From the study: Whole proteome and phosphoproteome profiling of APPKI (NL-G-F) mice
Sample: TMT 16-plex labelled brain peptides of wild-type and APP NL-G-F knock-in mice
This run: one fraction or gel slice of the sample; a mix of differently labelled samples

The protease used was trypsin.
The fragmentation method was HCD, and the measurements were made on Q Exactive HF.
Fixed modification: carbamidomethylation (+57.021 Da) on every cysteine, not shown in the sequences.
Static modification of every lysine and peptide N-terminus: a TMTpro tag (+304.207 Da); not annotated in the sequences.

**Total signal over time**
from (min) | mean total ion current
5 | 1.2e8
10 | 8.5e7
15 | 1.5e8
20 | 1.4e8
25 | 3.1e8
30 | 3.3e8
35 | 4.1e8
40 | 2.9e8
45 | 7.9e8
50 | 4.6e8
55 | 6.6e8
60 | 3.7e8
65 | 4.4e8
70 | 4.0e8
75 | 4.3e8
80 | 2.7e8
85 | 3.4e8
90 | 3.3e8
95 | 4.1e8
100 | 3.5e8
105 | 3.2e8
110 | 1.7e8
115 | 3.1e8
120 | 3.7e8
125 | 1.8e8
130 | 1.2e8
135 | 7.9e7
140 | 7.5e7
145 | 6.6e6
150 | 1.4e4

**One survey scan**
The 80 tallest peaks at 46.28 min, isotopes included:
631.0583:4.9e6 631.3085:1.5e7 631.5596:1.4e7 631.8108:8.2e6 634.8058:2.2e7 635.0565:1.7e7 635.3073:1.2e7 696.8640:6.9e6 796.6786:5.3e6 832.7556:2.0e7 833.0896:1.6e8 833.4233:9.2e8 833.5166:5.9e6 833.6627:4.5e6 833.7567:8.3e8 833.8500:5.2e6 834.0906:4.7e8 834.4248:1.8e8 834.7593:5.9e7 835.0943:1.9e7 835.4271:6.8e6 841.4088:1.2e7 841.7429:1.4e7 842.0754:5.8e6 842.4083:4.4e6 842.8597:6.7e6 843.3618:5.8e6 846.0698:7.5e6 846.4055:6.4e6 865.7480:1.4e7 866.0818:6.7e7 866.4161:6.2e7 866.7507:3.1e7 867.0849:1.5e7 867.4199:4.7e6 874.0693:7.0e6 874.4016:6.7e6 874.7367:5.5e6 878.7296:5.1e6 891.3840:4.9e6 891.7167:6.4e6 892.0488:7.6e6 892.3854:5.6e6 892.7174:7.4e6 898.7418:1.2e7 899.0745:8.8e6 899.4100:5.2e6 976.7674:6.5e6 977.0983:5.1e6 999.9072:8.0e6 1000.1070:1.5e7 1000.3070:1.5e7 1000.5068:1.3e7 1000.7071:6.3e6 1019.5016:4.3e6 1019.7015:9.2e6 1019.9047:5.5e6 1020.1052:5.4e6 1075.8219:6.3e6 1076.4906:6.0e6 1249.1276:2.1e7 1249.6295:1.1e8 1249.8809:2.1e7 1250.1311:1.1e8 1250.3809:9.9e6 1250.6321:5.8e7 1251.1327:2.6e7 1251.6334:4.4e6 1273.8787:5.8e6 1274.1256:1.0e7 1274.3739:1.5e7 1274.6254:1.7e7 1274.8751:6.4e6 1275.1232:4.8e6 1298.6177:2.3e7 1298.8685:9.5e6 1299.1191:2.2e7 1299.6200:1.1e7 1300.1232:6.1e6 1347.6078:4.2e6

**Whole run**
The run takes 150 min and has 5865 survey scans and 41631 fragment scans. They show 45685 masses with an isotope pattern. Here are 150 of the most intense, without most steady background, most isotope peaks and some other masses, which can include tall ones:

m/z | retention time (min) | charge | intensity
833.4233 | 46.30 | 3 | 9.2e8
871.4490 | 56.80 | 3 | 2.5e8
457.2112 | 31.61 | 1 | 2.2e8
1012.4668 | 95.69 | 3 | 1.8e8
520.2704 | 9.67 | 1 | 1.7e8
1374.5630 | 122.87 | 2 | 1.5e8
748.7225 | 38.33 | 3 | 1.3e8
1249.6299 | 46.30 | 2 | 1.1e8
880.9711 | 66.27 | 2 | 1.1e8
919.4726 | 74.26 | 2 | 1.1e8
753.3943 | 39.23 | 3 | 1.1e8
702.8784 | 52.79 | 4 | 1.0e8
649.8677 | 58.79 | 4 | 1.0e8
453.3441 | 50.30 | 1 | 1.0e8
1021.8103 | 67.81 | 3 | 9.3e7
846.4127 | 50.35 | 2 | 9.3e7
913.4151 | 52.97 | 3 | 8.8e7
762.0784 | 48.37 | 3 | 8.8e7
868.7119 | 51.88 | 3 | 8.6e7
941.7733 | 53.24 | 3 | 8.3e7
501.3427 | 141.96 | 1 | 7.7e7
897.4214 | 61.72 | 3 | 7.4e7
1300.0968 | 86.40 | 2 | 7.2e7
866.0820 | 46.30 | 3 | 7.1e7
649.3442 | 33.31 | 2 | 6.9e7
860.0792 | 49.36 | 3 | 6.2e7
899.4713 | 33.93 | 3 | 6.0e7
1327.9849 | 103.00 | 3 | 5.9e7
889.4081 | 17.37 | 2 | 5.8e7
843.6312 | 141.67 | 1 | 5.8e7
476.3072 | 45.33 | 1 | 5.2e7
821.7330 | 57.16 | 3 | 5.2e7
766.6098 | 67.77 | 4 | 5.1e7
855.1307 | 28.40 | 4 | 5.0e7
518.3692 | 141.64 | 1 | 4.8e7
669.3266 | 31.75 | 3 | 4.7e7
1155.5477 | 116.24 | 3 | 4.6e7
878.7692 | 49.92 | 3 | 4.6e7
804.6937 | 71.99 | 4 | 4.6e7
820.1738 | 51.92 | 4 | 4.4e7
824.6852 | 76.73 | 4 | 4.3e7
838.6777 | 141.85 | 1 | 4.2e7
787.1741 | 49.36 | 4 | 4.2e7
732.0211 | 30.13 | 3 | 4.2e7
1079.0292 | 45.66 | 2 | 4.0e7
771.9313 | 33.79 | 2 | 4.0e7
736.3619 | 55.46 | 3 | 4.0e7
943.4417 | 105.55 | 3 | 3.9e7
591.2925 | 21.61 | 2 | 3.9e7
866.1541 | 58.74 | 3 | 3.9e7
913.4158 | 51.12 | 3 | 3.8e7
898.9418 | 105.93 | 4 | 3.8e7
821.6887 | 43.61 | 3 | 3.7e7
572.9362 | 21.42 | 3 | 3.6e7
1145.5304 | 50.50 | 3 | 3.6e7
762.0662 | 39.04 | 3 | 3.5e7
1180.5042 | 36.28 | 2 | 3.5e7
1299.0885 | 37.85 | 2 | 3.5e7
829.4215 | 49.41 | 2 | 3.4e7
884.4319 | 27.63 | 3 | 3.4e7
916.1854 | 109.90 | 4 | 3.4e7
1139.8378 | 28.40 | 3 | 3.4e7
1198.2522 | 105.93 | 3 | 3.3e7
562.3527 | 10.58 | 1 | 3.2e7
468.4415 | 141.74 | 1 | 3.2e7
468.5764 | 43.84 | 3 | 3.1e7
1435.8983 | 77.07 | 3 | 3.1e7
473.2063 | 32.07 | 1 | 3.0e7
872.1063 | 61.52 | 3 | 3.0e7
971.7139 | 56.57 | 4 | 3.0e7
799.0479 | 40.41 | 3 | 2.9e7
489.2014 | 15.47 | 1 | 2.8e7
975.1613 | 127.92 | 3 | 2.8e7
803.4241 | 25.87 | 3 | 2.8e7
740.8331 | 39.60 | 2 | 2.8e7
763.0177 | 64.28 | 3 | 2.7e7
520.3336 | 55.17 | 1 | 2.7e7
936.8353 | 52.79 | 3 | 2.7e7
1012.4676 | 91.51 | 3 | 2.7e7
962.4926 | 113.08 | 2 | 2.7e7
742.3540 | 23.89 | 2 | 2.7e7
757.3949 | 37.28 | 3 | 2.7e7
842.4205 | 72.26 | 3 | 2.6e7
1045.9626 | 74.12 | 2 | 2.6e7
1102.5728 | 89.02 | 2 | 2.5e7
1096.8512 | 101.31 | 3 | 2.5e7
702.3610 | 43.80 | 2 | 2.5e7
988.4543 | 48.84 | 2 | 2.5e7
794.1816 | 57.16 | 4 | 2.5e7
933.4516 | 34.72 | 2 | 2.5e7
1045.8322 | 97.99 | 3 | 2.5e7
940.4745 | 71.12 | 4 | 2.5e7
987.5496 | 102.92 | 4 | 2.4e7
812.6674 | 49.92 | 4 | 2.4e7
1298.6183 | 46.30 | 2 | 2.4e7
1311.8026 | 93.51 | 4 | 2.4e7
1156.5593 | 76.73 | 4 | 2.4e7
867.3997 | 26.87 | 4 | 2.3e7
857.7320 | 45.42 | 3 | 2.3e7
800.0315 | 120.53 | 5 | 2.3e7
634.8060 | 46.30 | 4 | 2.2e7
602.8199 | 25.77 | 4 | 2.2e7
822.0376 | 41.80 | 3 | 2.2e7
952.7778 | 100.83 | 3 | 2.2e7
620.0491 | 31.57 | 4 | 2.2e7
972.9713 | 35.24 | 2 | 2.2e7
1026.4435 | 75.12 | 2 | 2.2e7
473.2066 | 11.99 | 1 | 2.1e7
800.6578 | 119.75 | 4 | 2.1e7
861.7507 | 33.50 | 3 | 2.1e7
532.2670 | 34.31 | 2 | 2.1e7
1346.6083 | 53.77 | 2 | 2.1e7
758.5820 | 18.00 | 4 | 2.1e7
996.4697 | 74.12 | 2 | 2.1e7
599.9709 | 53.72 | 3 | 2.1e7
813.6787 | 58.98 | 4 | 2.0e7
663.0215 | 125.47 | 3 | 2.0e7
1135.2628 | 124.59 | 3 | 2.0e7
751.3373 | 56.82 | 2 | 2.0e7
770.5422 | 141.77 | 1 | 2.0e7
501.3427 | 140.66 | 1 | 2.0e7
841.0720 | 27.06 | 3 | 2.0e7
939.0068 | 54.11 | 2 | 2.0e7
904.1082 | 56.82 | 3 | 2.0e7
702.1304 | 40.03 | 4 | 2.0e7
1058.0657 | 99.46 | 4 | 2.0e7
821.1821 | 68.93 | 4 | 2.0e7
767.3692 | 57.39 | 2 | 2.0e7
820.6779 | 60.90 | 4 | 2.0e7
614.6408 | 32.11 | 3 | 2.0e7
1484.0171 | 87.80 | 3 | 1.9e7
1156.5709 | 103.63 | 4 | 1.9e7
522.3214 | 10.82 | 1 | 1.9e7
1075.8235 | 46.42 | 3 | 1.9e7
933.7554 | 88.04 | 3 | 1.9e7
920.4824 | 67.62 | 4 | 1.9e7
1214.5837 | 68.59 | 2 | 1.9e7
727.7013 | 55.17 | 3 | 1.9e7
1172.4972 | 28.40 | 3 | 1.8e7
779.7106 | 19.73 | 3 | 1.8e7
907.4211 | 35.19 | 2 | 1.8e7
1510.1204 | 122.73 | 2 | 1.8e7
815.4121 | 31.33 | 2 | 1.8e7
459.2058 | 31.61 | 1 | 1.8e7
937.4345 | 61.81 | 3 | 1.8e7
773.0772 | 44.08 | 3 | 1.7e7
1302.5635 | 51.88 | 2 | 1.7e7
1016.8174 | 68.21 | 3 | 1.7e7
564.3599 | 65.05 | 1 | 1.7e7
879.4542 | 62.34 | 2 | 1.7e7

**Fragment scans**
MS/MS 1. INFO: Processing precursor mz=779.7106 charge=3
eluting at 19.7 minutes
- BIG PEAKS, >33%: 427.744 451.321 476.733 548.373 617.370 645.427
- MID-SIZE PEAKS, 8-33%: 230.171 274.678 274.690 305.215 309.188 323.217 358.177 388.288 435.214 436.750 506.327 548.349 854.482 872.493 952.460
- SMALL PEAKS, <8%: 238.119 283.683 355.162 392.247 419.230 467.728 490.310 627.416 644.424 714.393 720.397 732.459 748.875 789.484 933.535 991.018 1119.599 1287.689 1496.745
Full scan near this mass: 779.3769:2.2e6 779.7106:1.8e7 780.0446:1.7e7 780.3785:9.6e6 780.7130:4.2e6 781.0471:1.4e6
Suggested sequence: SRS[Phospho]PGT[Phospho]PAGEGSGSPPK, firm, 98%
Labelled peaks: 274.678 b2^2, 274.690 y2^2, 305.215 tag ion, 309.188 b3-98^2, 323.217 y3^2, 355.162 internal-PAGE, 358.177 b3^2, 392.247 b1, 435.214 b5^2, 451.321 y1, 476.733 b6-98^2, 548.349 b2, 548.373 y2, 617.370 b3-98, 627.416 y3-18, 645.427 y3, 732.459 y4, 789.484 y5, 933.535 y7, 952.460 b6-98, 1119.599 y9, 1287.689 y11

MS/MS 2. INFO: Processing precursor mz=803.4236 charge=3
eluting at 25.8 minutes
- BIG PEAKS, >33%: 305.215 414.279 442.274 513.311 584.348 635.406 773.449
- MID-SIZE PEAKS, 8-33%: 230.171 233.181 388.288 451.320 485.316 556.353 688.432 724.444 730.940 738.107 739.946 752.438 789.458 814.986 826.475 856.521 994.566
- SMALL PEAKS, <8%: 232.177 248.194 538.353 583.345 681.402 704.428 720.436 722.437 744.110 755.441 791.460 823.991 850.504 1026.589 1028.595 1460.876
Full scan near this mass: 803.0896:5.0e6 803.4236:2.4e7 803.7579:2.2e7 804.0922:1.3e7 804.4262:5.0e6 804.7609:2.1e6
Suggested sequence: HAAPAPS[Phospho]AKS[Phospho]SPSK, tentative, 55% / HAAPAPS[Phospho]AKSS[Phospho]PSK, speculative, 25% / HAAPAPSAKS[Phospho]S[Phospho]PSK, speculative, 15%
Same sequence; the site is what is uncertain.
Labelled peaks for the leading candidate: 305.215 tag ion, 414.279 a1, 442.274 b1, 451.320 y1, 485.316 a2, 513.311 b2, 538.353 y2, 556.353 a3, 584.348 b3, 635.406 y3, 681.402 b4, 704.428 y4-18, 722.437 y4, 724.444 a5, 752.438 b5, 791.460 y5-98

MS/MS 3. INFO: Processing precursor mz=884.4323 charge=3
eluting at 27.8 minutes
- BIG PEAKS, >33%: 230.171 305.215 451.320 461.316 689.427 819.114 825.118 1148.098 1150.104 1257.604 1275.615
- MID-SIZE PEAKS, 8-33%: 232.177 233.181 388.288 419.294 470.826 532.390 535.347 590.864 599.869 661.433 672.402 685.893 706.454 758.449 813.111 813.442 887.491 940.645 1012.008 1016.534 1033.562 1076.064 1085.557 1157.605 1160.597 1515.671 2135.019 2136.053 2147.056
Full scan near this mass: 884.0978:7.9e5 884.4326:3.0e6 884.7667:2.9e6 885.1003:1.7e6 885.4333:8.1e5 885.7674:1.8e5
Suggested sequence: RVES[Phospho]EES[Phospho]GDEEGKK, firm, 99%
Labelled peaks: 305.215 tag ion, 451.320 y1, 461.316 b1, 470.826 y3^2, 532.390 a2, 535.347 y4^2, 590.864 y5-18^2, 599.869 y5^2, 661.433 a3, 672.402 b3-17, 685.893 y7^2, 689.427 b3, 758.449 b4-98, 887.491 b5-98, 940.645 y3, 1016.534 b6-98

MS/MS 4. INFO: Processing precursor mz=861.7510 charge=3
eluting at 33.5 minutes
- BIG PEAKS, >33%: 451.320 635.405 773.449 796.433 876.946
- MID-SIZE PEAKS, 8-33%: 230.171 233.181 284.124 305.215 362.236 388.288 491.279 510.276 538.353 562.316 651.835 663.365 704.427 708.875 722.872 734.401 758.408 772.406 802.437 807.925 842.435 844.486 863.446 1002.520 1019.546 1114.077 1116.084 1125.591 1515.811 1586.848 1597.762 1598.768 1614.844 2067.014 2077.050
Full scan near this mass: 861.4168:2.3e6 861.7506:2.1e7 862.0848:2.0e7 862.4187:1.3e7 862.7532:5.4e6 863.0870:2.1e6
Suggested sequence: GEATAERPGEAAVAS[Phospho]S[Phospho]PSK, firm, 99%
Labelled peaks: 284.124 internal-PGE, 305.215 tag ion, 362.236 b1, 451.320 y1, 491.279 b2, 510.276 b7^2, 538.353 y2, 562.316 b3, 635.405 y3, 651.835 b10^2, 663.365 b4, 704.427 y4-98, 722.872 b12^2, 734.401 b5, 772.406 b13^2, 807.925 b14^2, 842.435 b15-98^2, 863.446 b6, 1002.520 b7-17, 1019.546 b7, 1586.848 a14, 1614.844 b14

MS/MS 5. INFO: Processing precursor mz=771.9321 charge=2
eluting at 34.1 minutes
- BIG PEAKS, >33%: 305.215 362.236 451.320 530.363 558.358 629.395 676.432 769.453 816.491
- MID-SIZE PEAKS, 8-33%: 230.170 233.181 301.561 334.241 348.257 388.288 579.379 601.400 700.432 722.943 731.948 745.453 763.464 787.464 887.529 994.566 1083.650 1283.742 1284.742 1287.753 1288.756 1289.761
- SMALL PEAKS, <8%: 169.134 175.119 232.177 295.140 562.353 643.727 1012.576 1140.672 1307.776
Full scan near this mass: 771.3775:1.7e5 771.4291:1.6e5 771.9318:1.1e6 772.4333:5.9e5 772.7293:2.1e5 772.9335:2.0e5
Suggested sequence: GPVAAS[Phospho]PQK, firm, 99%
Labelled peaks: 305.215 tag ion, 334.241 a1, 362.236 b1, 451.320 y1, 530.363 a3, 558.358 b3, 562.353 y2-17, 579.379 y2, 601.400 a4, 629.395 b4, 676.432 y3, 700.432 b5, 722.943 prec-98^2, 745.453 y4-98, 769.453 b6-98, 816.491 y5-98, 887.529 y6-98, 994.566 b8-98, 1083.650 y8-98

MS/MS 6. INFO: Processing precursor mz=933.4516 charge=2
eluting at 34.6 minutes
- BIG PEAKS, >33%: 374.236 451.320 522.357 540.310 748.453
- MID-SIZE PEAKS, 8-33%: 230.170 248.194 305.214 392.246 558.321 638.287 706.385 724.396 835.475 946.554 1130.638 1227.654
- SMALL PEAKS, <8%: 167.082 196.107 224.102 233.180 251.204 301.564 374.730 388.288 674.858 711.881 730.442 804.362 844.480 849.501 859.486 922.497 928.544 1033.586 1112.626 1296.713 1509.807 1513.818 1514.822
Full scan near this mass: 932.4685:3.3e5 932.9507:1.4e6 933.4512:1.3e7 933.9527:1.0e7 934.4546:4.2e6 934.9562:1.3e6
Suggested sequence: S[Phospho]PS[Phospho]PSPTPEAK, good, 95% / S[Phospho]PSPS[Phospho]PTPEAK, speculative, 5%
Same sequence; the site is what is uncertain.
Labelled peaks for the leading candidate: 305.214 tag ion, 451.320 y1, 522.357 y2, 638.287 b3-98, 730.442 y4-18, 748.453 y4, 849.501 y5, 928.544 y6-18, 946.554 y6, 1033.586 y7, 1112.626 y8-18, 1130.638 y8, 1296.713 y10-98

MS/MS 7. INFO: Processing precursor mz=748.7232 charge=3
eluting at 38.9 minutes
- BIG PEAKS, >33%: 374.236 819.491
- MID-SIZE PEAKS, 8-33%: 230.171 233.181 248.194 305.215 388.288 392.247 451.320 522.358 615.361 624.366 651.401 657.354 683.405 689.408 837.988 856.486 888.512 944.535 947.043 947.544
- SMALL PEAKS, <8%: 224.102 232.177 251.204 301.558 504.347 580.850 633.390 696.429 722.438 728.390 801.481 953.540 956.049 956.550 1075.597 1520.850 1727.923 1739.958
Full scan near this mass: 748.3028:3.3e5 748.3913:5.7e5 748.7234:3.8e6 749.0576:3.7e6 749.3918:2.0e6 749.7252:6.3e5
Suggested sequence: S[Phospho]PGEAKS[Phospho]PAEAK, firm, 99%
Labelled peaks: 305.215 tag ion, 451.320 y1, 504.347 y2-18, 522.358 y2, 580.850 b6-98^2, 633.390 y3-18, 651.401 y3, 657.354 b4-98, 696.429 y8-98^2, 722.438 y4, 728.390 b5-98, 801.481 y5-18, 819.491 y5, 837.988 y11-98^2, 888.512 y6-98

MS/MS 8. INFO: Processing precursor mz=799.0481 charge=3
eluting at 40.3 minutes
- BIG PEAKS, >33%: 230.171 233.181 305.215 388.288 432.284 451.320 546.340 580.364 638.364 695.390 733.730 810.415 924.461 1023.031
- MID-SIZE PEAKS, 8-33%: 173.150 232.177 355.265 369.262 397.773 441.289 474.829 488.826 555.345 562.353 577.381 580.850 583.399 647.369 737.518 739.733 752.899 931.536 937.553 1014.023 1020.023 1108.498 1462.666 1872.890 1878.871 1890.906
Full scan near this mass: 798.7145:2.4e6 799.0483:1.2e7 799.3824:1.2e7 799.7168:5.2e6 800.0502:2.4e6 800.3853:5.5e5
Suggested sequence: KGS[Phospho]LDS[Phospho]DNDDEK, firm, 99%
Labelled peaks: 305.215 tag ion, 369.262 b1^2, 397.773 b2^2, 432.284 b3-98^2, 451.320 y1, 488.826 b4-98^2, 546.340 b5-98^2, 562.353 y2-18, 580.364 y2, 695.390 y3, 737.518 b1, 810.415 y4, 924.461 y5

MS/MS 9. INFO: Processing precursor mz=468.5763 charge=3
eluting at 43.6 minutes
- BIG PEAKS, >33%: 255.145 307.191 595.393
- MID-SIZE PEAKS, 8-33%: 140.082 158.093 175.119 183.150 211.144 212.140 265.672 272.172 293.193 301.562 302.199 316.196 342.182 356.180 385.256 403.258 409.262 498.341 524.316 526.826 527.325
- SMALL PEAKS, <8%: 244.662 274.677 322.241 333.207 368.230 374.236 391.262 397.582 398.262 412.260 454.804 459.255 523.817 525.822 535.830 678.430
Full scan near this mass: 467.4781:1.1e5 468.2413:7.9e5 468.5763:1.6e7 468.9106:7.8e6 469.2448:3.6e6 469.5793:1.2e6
Suggested sequence: S[Phospho]RT[Phospho]PLLPR, firm, 99%
Labelled peaks: 158.093 y1-17, 175.119 y1, 255.145 y2-17, 265.672 b2-98^2, 272.172 y2, 356.180 b3-98^2, 368.230 y3-17, 385.256 y3, 498.341 y4, 595.393 y5, 678.430 y6-98

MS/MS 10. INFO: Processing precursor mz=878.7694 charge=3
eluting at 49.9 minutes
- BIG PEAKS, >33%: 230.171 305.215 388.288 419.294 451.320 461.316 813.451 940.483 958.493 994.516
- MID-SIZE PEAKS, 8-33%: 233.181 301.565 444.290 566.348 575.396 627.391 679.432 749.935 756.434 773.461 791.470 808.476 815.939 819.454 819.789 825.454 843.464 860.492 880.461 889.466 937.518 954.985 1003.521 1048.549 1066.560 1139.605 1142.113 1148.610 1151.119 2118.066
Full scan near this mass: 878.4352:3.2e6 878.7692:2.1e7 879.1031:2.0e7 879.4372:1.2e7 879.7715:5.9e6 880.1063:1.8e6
Suggested sequence: RPS[Phospho]ES[Phospho]DKEEELDK, firm, 99%
Labelled peaks: 305.215 tag ion, 451.320 y1, 461.316 b1, 566.348 y2, 627.391 b3-98, 679.432 y3, 749.935 y7^2, 756.434 b4-98, 808.476 y4, 937.518 y5, 1048.549 y6-18, 1066.560 y6

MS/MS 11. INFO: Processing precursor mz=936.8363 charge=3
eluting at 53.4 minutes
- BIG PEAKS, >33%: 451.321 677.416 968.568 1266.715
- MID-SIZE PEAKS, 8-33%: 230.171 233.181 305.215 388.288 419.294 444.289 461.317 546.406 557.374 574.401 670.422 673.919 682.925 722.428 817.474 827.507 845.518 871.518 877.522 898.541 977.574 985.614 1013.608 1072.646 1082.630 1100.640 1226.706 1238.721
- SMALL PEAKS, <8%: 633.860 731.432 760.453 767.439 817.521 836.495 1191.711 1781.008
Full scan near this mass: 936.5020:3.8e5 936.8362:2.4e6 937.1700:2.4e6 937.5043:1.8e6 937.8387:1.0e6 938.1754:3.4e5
Suggested sequence: RLPSSPASPS[Phospho]PKGT[Phospho]PEK, firm, 98%
Labelled peaks: 305.215 tag ion, 451.321 y1, 461.317 b1, 546.406 a2, 557.374 b2-17, 574.401 b2, 633.860 b10-98^2, 673.919 y7-98^2, 677.416 y3, 760.453 y4-98, 817.474 y5-98, 817.521 a5, 827.507 b5-18, 845.518 b5, 898.541 b12-98^2, 985.614 a7, 1013.608 b7, 1072.646 a8, 1082.630 b8-18, 1100.640 b8, 1266.715 b10-98

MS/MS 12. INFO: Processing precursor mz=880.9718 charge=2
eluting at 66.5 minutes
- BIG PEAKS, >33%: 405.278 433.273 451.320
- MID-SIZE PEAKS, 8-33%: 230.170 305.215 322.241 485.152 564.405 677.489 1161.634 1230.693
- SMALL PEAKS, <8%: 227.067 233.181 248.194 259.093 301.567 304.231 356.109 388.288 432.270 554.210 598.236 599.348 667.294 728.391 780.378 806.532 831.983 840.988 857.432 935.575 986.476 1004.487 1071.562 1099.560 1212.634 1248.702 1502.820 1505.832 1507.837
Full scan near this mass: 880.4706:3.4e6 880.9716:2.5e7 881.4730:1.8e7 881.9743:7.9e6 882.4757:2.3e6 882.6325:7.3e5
Suggested sequence: QPS[Phospho]EEEIIK, firm, 99%
Labelled peaks: 259.093 internal-EE, 305.215 tag ion, 405.278 a1, 433.273 b1, 451.320 y1, 564.405 y2, 599.348 b3-98, 677.489 y3, 728.391 b4-98, 806.532 y4, 831.983 prec-98^2, 857.432 b5-98, 935.575 y5, 986.476 b6-98, 1099.560 b7-98, 1212.634 b8-98, 1230.693 y8-98

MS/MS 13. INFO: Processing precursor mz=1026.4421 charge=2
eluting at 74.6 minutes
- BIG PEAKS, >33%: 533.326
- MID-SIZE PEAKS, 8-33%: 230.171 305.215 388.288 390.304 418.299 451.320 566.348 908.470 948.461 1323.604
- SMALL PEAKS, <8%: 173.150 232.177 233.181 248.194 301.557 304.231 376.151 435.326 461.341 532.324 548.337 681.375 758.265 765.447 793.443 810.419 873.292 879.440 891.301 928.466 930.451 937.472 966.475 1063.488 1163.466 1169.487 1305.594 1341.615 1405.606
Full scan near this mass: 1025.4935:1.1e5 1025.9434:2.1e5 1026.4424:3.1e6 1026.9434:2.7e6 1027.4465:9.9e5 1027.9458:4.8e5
Suggested sequence: LDPYDS[Phospho]S[Phospho]EDDK, firm, 98%
Labelled peaks: 305.215 tag ion, 376.151 internal-DPY, 390.304 a1, 418.299 b1, 451.320 y1, 533.326 b2, 548.337 y2-18, 566.348 y2, 681.375 y3, 765.447 a4, 793.443 b4, 810.419 y4, 879.440 y5-98, 908.470 b5

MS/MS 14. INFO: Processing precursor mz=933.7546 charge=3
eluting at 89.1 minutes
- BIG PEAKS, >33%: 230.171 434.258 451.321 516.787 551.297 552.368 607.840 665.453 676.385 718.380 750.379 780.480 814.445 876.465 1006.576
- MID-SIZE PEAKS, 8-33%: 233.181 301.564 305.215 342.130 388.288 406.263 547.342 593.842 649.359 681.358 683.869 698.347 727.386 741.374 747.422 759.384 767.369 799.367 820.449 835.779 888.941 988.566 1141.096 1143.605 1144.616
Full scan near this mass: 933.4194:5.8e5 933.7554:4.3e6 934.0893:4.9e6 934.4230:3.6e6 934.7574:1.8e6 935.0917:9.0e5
Suggested sequence: ELEAERS[Phospho]LM[Oxidation]S[Phospho]S[Phospho]PEDLTK, firm, 99%
Labelled peaks: 305.215 tag ion, 342.130 internal-PED, 406.263 a1, 434.258 b1, 451.321 y1, 516.787 b6^2, 547.342 b2, 551.297 b7-98^2, 552.368 y2, 607.840 b8-98^2, 665.453 y3, 676.385 b3, 681.358 b9-98^2, 747.422 b4, 780.480 y4, 876.465 b5, 988.566 y6-18, 1006.576 y6

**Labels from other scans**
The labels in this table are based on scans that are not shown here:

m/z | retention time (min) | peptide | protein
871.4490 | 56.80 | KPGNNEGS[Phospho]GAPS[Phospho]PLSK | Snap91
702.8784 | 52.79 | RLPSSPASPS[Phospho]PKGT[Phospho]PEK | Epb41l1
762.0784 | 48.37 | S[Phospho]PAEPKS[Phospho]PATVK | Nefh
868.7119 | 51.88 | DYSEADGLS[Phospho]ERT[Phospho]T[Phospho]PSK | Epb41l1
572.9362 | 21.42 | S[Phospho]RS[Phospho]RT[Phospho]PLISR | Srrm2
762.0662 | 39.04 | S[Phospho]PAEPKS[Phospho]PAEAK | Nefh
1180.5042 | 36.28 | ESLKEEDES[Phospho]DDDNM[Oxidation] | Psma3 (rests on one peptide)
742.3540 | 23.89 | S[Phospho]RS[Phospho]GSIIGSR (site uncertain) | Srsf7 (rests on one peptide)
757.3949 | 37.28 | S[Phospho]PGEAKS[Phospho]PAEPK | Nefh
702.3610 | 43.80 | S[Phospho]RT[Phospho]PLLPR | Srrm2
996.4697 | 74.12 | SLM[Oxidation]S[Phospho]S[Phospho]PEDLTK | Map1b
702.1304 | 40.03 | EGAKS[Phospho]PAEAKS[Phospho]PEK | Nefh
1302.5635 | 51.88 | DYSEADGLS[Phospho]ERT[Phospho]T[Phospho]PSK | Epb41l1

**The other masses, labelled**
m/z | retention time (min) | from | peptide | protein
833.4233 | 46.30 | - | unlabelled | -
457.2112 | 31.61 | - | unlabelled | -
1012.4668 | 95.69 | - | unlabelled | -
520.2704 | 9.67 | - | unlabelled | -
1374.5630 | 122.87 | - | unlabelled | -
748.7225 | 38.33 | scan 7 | S[Phospho]PGEAKS[Phospho]PAEAK | Nefh
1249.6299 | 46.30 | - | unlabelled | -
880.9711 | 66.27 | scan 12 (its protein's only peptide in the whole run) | QPS[Phospho]EEEIIK | Pea15 (rests on one peptide)
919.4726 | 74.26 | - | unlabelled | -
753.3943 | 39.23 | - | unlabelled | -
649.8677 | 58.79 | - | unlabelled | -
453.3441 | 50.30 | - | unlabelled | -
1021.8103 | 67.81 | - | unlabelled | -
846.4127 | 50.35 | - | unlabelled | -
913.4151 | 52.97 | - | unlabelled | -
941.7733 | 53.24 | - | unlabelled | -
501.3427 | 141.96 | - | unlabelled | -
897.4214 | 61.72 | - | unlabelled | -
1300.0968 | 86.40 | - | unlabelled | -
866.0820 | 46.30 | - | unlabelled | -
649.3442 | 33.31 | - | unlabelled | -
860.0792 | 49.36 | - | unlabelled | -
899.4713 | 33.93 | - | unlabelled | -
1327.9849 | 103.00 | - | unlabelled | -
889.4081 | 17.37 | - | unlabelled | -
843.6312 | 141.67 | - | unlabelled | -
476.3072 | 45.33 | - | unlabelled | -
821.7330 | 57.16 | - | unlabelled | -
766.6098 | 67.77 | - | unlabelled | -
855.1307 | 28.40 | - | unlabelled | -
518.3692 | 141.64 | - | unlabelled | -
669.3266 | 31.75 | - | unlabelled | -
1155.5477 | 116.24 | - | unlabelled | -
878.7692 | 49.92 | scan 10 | RPS[Phospho]ES[Phospho]DKEEELDK | Akap12
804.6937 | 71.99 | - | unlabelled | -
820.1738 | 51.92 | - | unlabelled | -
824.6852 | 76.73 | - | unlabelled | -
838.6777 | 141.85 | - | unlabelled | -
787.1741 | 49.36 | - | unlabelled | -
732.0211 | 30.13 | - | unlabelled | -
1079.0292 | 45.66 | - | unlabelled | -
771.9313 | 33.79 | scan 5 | GPVAAS[Phospho]PQK | Akap5
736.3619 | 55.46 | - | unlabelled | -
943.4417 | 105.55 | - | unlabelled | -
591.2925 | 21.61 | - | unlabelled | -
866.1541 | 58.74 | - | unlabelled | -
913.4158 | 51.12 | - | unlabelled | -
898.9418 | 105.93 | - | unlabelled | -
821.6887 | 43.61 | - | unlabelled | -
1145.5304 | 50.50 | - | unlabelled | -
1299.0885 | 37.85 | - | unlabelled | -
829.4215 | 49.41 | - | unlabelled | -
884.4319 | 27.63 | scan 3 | RVES[Phospho]EES[Phospho]GDEEGKK | Ppp1r7
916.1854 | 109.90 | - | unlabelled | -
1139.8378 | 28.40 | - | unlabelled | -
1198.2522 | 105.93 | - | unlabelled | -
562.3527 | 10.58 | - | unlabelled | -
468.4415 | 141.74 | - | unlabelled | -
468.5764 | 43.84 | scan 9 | S[Phospho]RT[Phospho]PLLPR | Srrm2
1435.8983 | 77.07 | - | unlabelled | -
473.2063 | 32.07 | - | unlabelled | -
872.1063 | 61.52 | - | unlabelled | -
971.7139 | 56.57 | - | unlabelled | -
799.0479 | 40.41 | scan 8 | KGS[Phospho]LDS[Phospho]DNDDEK | Slc4a4
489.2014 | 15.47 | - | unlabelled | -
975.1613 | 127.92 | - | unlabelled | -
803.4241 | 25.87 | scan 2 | HAAPAPS[Phospho]AKS[Phospho]SPSK (site uncertain) | Crmp1
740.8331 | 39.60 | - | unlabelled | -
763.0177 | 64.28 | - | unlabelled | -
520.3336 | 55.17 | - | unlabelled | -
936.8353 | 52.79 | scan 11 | RLPSSPASPS[Phospho]PKGT[Phospho]PEK | Epb41l1
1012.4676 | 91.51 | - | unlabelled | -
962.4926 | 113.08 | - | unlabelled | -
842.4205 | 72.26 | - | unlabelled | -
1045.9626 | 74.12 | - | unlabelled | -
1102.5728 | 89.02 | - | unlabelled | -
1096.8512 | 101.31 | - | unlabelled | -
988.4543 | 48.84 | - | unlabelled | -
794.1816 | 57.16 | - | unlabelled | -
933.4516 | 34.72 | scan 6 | S[Phospho]PS[Phospho]PSPTPEAK (site uncertain) | Smarcc2
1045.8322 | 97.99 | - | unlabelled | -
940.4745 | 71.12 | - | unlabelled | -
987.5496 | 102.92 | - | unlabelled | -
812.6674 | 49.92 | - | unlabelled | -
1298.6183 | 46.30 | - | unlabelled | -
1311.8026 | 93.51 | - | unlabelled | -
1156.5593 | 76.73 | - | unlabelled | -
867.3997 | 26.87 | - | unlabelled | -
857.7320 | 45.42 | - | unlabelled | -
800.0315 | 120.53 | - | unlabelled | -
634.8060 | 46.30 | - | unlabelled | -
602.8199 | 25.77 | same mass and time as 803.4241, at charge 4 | HAAPAPS[Phospho]AKS[Phospho]SPSK (site uncertain) | Crmp1
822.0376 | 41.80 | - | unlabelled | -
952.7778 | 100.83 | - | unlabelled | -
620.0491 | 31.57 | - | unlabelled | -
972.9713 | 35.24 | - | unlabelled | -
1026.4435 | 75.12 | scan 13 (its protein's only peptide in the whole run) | LDPYDS[Phospho]S[Phospho]EDDK | Septin4 (rests on one peptide)
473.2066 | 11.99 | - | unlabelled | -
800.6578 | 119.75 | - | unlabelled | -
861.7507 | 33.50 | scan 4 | GEATAERPGEAAVAS[Phospho]S[Phospho]PSK | Marcks
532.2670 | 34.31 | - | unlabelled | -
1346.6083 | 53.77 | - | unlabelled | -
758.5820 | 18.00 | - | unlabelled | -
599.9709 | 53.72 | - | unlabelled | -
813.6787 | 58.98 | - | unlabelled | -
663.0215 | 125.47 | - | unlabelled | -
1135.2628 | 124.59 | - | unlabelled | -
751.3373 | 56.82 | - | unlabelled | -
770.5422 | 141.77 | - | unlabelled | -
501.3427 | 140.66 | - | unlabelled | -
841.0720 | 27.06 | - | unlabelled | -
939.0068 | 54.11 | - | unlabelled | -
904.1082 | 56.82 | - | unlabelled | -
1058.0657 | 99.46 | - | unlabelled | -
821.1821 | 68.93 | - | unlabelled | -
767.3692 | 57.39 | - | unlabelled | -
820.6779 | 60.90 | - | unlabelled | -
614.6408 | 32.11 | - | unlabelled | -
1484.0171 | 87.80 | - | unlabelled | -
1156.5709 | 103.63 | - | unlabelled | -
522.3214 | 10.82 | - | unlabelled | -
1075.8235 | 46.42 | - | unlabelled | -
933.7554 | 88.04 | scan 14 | ELEAERS[Phospho]LM[Oxidation]S[Phospho]S[Phospho]PEDLTK | Map1b
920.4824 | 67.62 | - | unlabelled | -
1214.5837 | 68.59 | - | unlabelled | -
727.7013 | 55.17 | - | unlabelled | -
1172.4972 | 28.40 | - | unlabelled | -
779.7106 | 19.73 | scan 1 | SRS[Phospho]PGT[Phospho]PAGEGSGSPPK | Add1
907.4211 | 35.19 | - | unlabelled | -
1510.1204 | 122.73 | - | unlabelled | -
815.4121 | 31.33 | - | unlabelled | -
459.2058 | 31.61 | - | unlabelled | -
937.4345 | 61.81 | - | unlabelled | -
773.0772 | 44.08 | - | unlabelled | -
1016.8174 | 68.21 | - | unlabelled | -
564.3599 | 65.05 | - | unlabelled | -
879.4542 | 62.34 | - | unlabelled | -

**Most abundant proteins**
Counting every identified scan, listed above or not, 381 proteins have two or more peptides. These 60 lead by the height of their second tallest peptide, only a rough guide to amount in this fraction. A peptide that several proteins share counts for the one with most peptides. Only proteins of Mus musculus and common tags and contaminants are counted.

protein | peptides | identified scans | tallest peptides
Neurofilament heavy polypeptide (Nefh, P19246) | 21 | 60 | 1.3e8 8.8e7 3.5e7
Erythrocyte membrane protein band 4.1 like 1 (Epb41l1, E9PV14) | 7 | 40 | 1.0e8 8.6e7 1.5e7
Serine/arginine repetitive matrix protein 2 (Srrm2, Q8BTI8) | 26 | 54 | 3.6e7 3.1e7 2.1e7
Microtubule-associated protein 1B (Map1b, P14873) | 22 | 56 | 2.1e7 1.9e7 4.7e6
Microtubule-associated protein 2 (Map2, P20357) | 15 | 42 | 1.7e7 1.4e7 9.8e6
Albumin (Alb, P07724) | 20 | 46 | 1.2e7 9.6e6 8.5e6
Clathrin coat assembly protein AP180 (Snap91, Q61548) | 2 | 9 | 2.5e8 9.4e6
Dihydropyrimidinase-related protein 1 (Crmp1, P97427) | 3 | 24 | 2.8e7 9.0e6 5.3e5
SH3-containing GRB2-like protein 3-interacting protein 1 (Sgip1, Q8VD37) | 10 | 28 | 1.6e7 8.2e6 3.5e6
EF-hand domain-containing protein D2 (Efhd2, Q9D8Y0) | 4 | 11 | 1.5e7 6.7e6 2.2e6
Myc box-dependent-interacting protein 1 (Bin1, O08539) | 2 | 14 | 1.3e7 6.3e6
Disintegrin and metalloproteinase domain-containing protein 22 (Adam22, Q9R1V6) | 6 | 10 | 8.4e6 5.6e6 0
Synapsin-1 (Syn1, O88935) | 7 | 22 | 6.4e6 5.3e6 2.2e5
Microtubule-associated protein tau (Mapt, P10637) | 9 | 56 | 3.9e7 5.0e6 3.7e6
Protein kinase C gamma type (Prkcg, P63318) | 4 | 19 | 8.0e6 4.7e6 0
Dematin (Dmtn, Q9WV69) | 8 | 25 | 2.6e7 4.6e6 6.3e5
SWI/SNF complex subunit SMARCC2 (Smarcc2, Q6PDG5) | 3 | 7 | 2.5e7 4.6e6 0
Anion exchange protein (Slc4a4, E9Q8N8) | 4 | 17 | 2.9e7 4.2e6 3.8e5
Transformer-2 protein homolog alpha (Tra2a, Q6PFR5) | 3 | 9 | 1.1e7 4.1e6 0
Dihydropyrimidinase-related protein 2 (Dpysl2, A0AAQ4VMY7) | 7 | 22 | 9.8e6 4.0e6 3.9e6
Syntaxin-1B (Stx1b, P61264) | 2 | 12 | 1.1e7 4.0e6
Protein piccolo (Pclo, Q9QYX7) | 17 | 43 | 6.1e6 3.7e6 1.2e6
Plasma membrane calcium-transporting ATPase 2 (Atp2b2, Q9R0K7) | 3 | 26 | 1.4e8 3.5e6 0
Ankyrin-2 (Ank2, Q8C8R3) | 18 | 36 | 5.5e6 3.3e6 1.6e6
IQ motif and SEC7 domain-containing protein 1 (Iqsec1, Q8R0S2) | 4 | 8 | 3.6e6 3.2e6 7.6e5
Protein NDRG2 (Ndrg2, Q9QYG0) | 3 | 26 | 4.8e6 3.0e6 1.6e6
Stathmin (Stmn1, P54227) | 5 | 15 | 1.5e7 3.0e6 1.7e6
Serine/arginine repetitive matrix protein 1 (Srrm1, Q52KI8) | 19 | 54 | 4.7e6 2.9e6 2.7e6
Serine/arginine-rich splicing factor 6 (Srsf6, Q3TWW8) | 3 | 30 | 7.3e6 2.9e6 2.5e6
Microtubule-associated protein 1A (Map1a, Q9QYR6) | 16 | 64 | 1.7e7 2.7e6 2.4e6
Tubulin polymerization-promoting protein (Tppp, Q7TQD2) | 4 | 10 | 4.9e6 2.7e6 8.8e5
Heat shock protein HSP 90-alpha (Hsp90aa1, P07901) | 5 | 6 | 4.6e6 2.6e6 6.7e5
Myelin basic protein (Mbp, P04370) | 5 | 16 | 1.1e7 2.5e6 6.0e5
Beta-globin (Hbb-bs, A8DUK4) | 6 | 8 | 5.6e6 2.4e6 8.1e5
Beta-adducin (Add2, Q9QYB8) | 6 | 24 | 2.9e6 2.2e6 0
Protein phosphatase 1 regulatory subunit 7 (Ppp1r7, Q3UM45) | 3 | 9 | 3.4e7 2.2e6 6.4e5
Potassium voltage-gated channel subfamily A member 2 (Kcna2, P63141) | 2 | 5 | 4.4e6 2.1e6
Traf2 and NCK-interacting protein kinase (Tnik, P83510) | 4 | 10 | 7.0e6 2.0e6 1.6e6
Serine/threonine-protein kinase BRSK2 (Brsk2, Q69Z98) | 5 | 8 | 2.2e6 2.0e6 8.2e5
Actin, cytoplasmic 2 (Actg1, P63260) (or a close relative) | 7 | 13 | 5.7e6 1.9e6 4.2e5
1-phosphatidylinositol 4,5-bisphosphate phosphodiesterase beta-1 (Plcb1, Q9Z1B3) | 3 | 7 | 7.9e6 1.9e6 2.9e5
Neuroligin-3 (Nlgn3, Q8BYM5) | 2 | 5 | 5.7e6 1.9e6
SRC kinase signaling inhibitor 1 (Srcin1, Q9QWI6) | 7 | 14 | 9.2e6 1.8e6 4.3e5
Phosphodiesterase (Pde4b, Q8VBU5) | 4 | 10 | 3.8e6 1.8e6 5.5e5
Astrotactin-1 (Astn1, Q61137) | 3 | 9 | 8.4e6 1.8e6 0
Monocarboxylate transporter 1 (Slc16a1, P53986) | 4 | 8 | 6.7e6 1.8e6 6.7e5
Hepatoma-derived growth factor (Hdgf, P51859) | 2 | 8 | 2.7e6 1.7e6
Elongation factor 1-delta (Eef1d, P57776) | 2 | 5 | 6.4e6 1.7e6
Leucine-rich repeat-containing protein 7 (Lrrc7, Q80TE7) | 6 | 12 | 2.7e6 1.6e6 0
Solute carrier family 12 member 5 (Slc12a5, Q91V14) | 2 | 7 | 2.5e6 1.6e6
Protein phosphatase 1 regulatory subunit 1B (Ppp1r1b, Q60829) | 3 | 6 | 3.2e6 1.6e6 4.2e5
Neurofilament medium polypeptide (Nefm, P08553) | 8 | 15 | 1.2e7 1.5e6 6.5e5
Membrane-associated phosphatidylinositol transfer protein 3 (Pitpnm3, Q3UHE1) | 4 | 7 | 1.7e6 1.5e6 0
Potassium/sodium hyperpolarization-activated cyclic nucleotide-gated channel 2 (Hcn2, O88703) | 4 | 6 | 2.8e6 1.5e6 8.8e5
RNA polymerase-associated protein LEO1 (Leo1, Q5XJE5) | 2 | 4 | 3.4e6 1.5e6
Trypsin (P00761, Sus scrofa), a common contaminant | 2 | 4 | 3.1e6 1.5e6
Protein bassoon (Bsn, O88737) | 9 | 14 | 3.7e6 1.4e6 5.5e5
Heat shock protein HSP 90-beta (Hsp90ab1, P11499) | 4 | 6 | 1.9e6 1.4e6 1.4e6
Proton myo-inositol cotransporter (Slc2a13, Q3UHK1) | 2 | 2 | 2.6e6 1.4e6
Alpha-adducin (Add1, Q9QYC0) | 6 | 21 | 1.8e7 1.3e6 0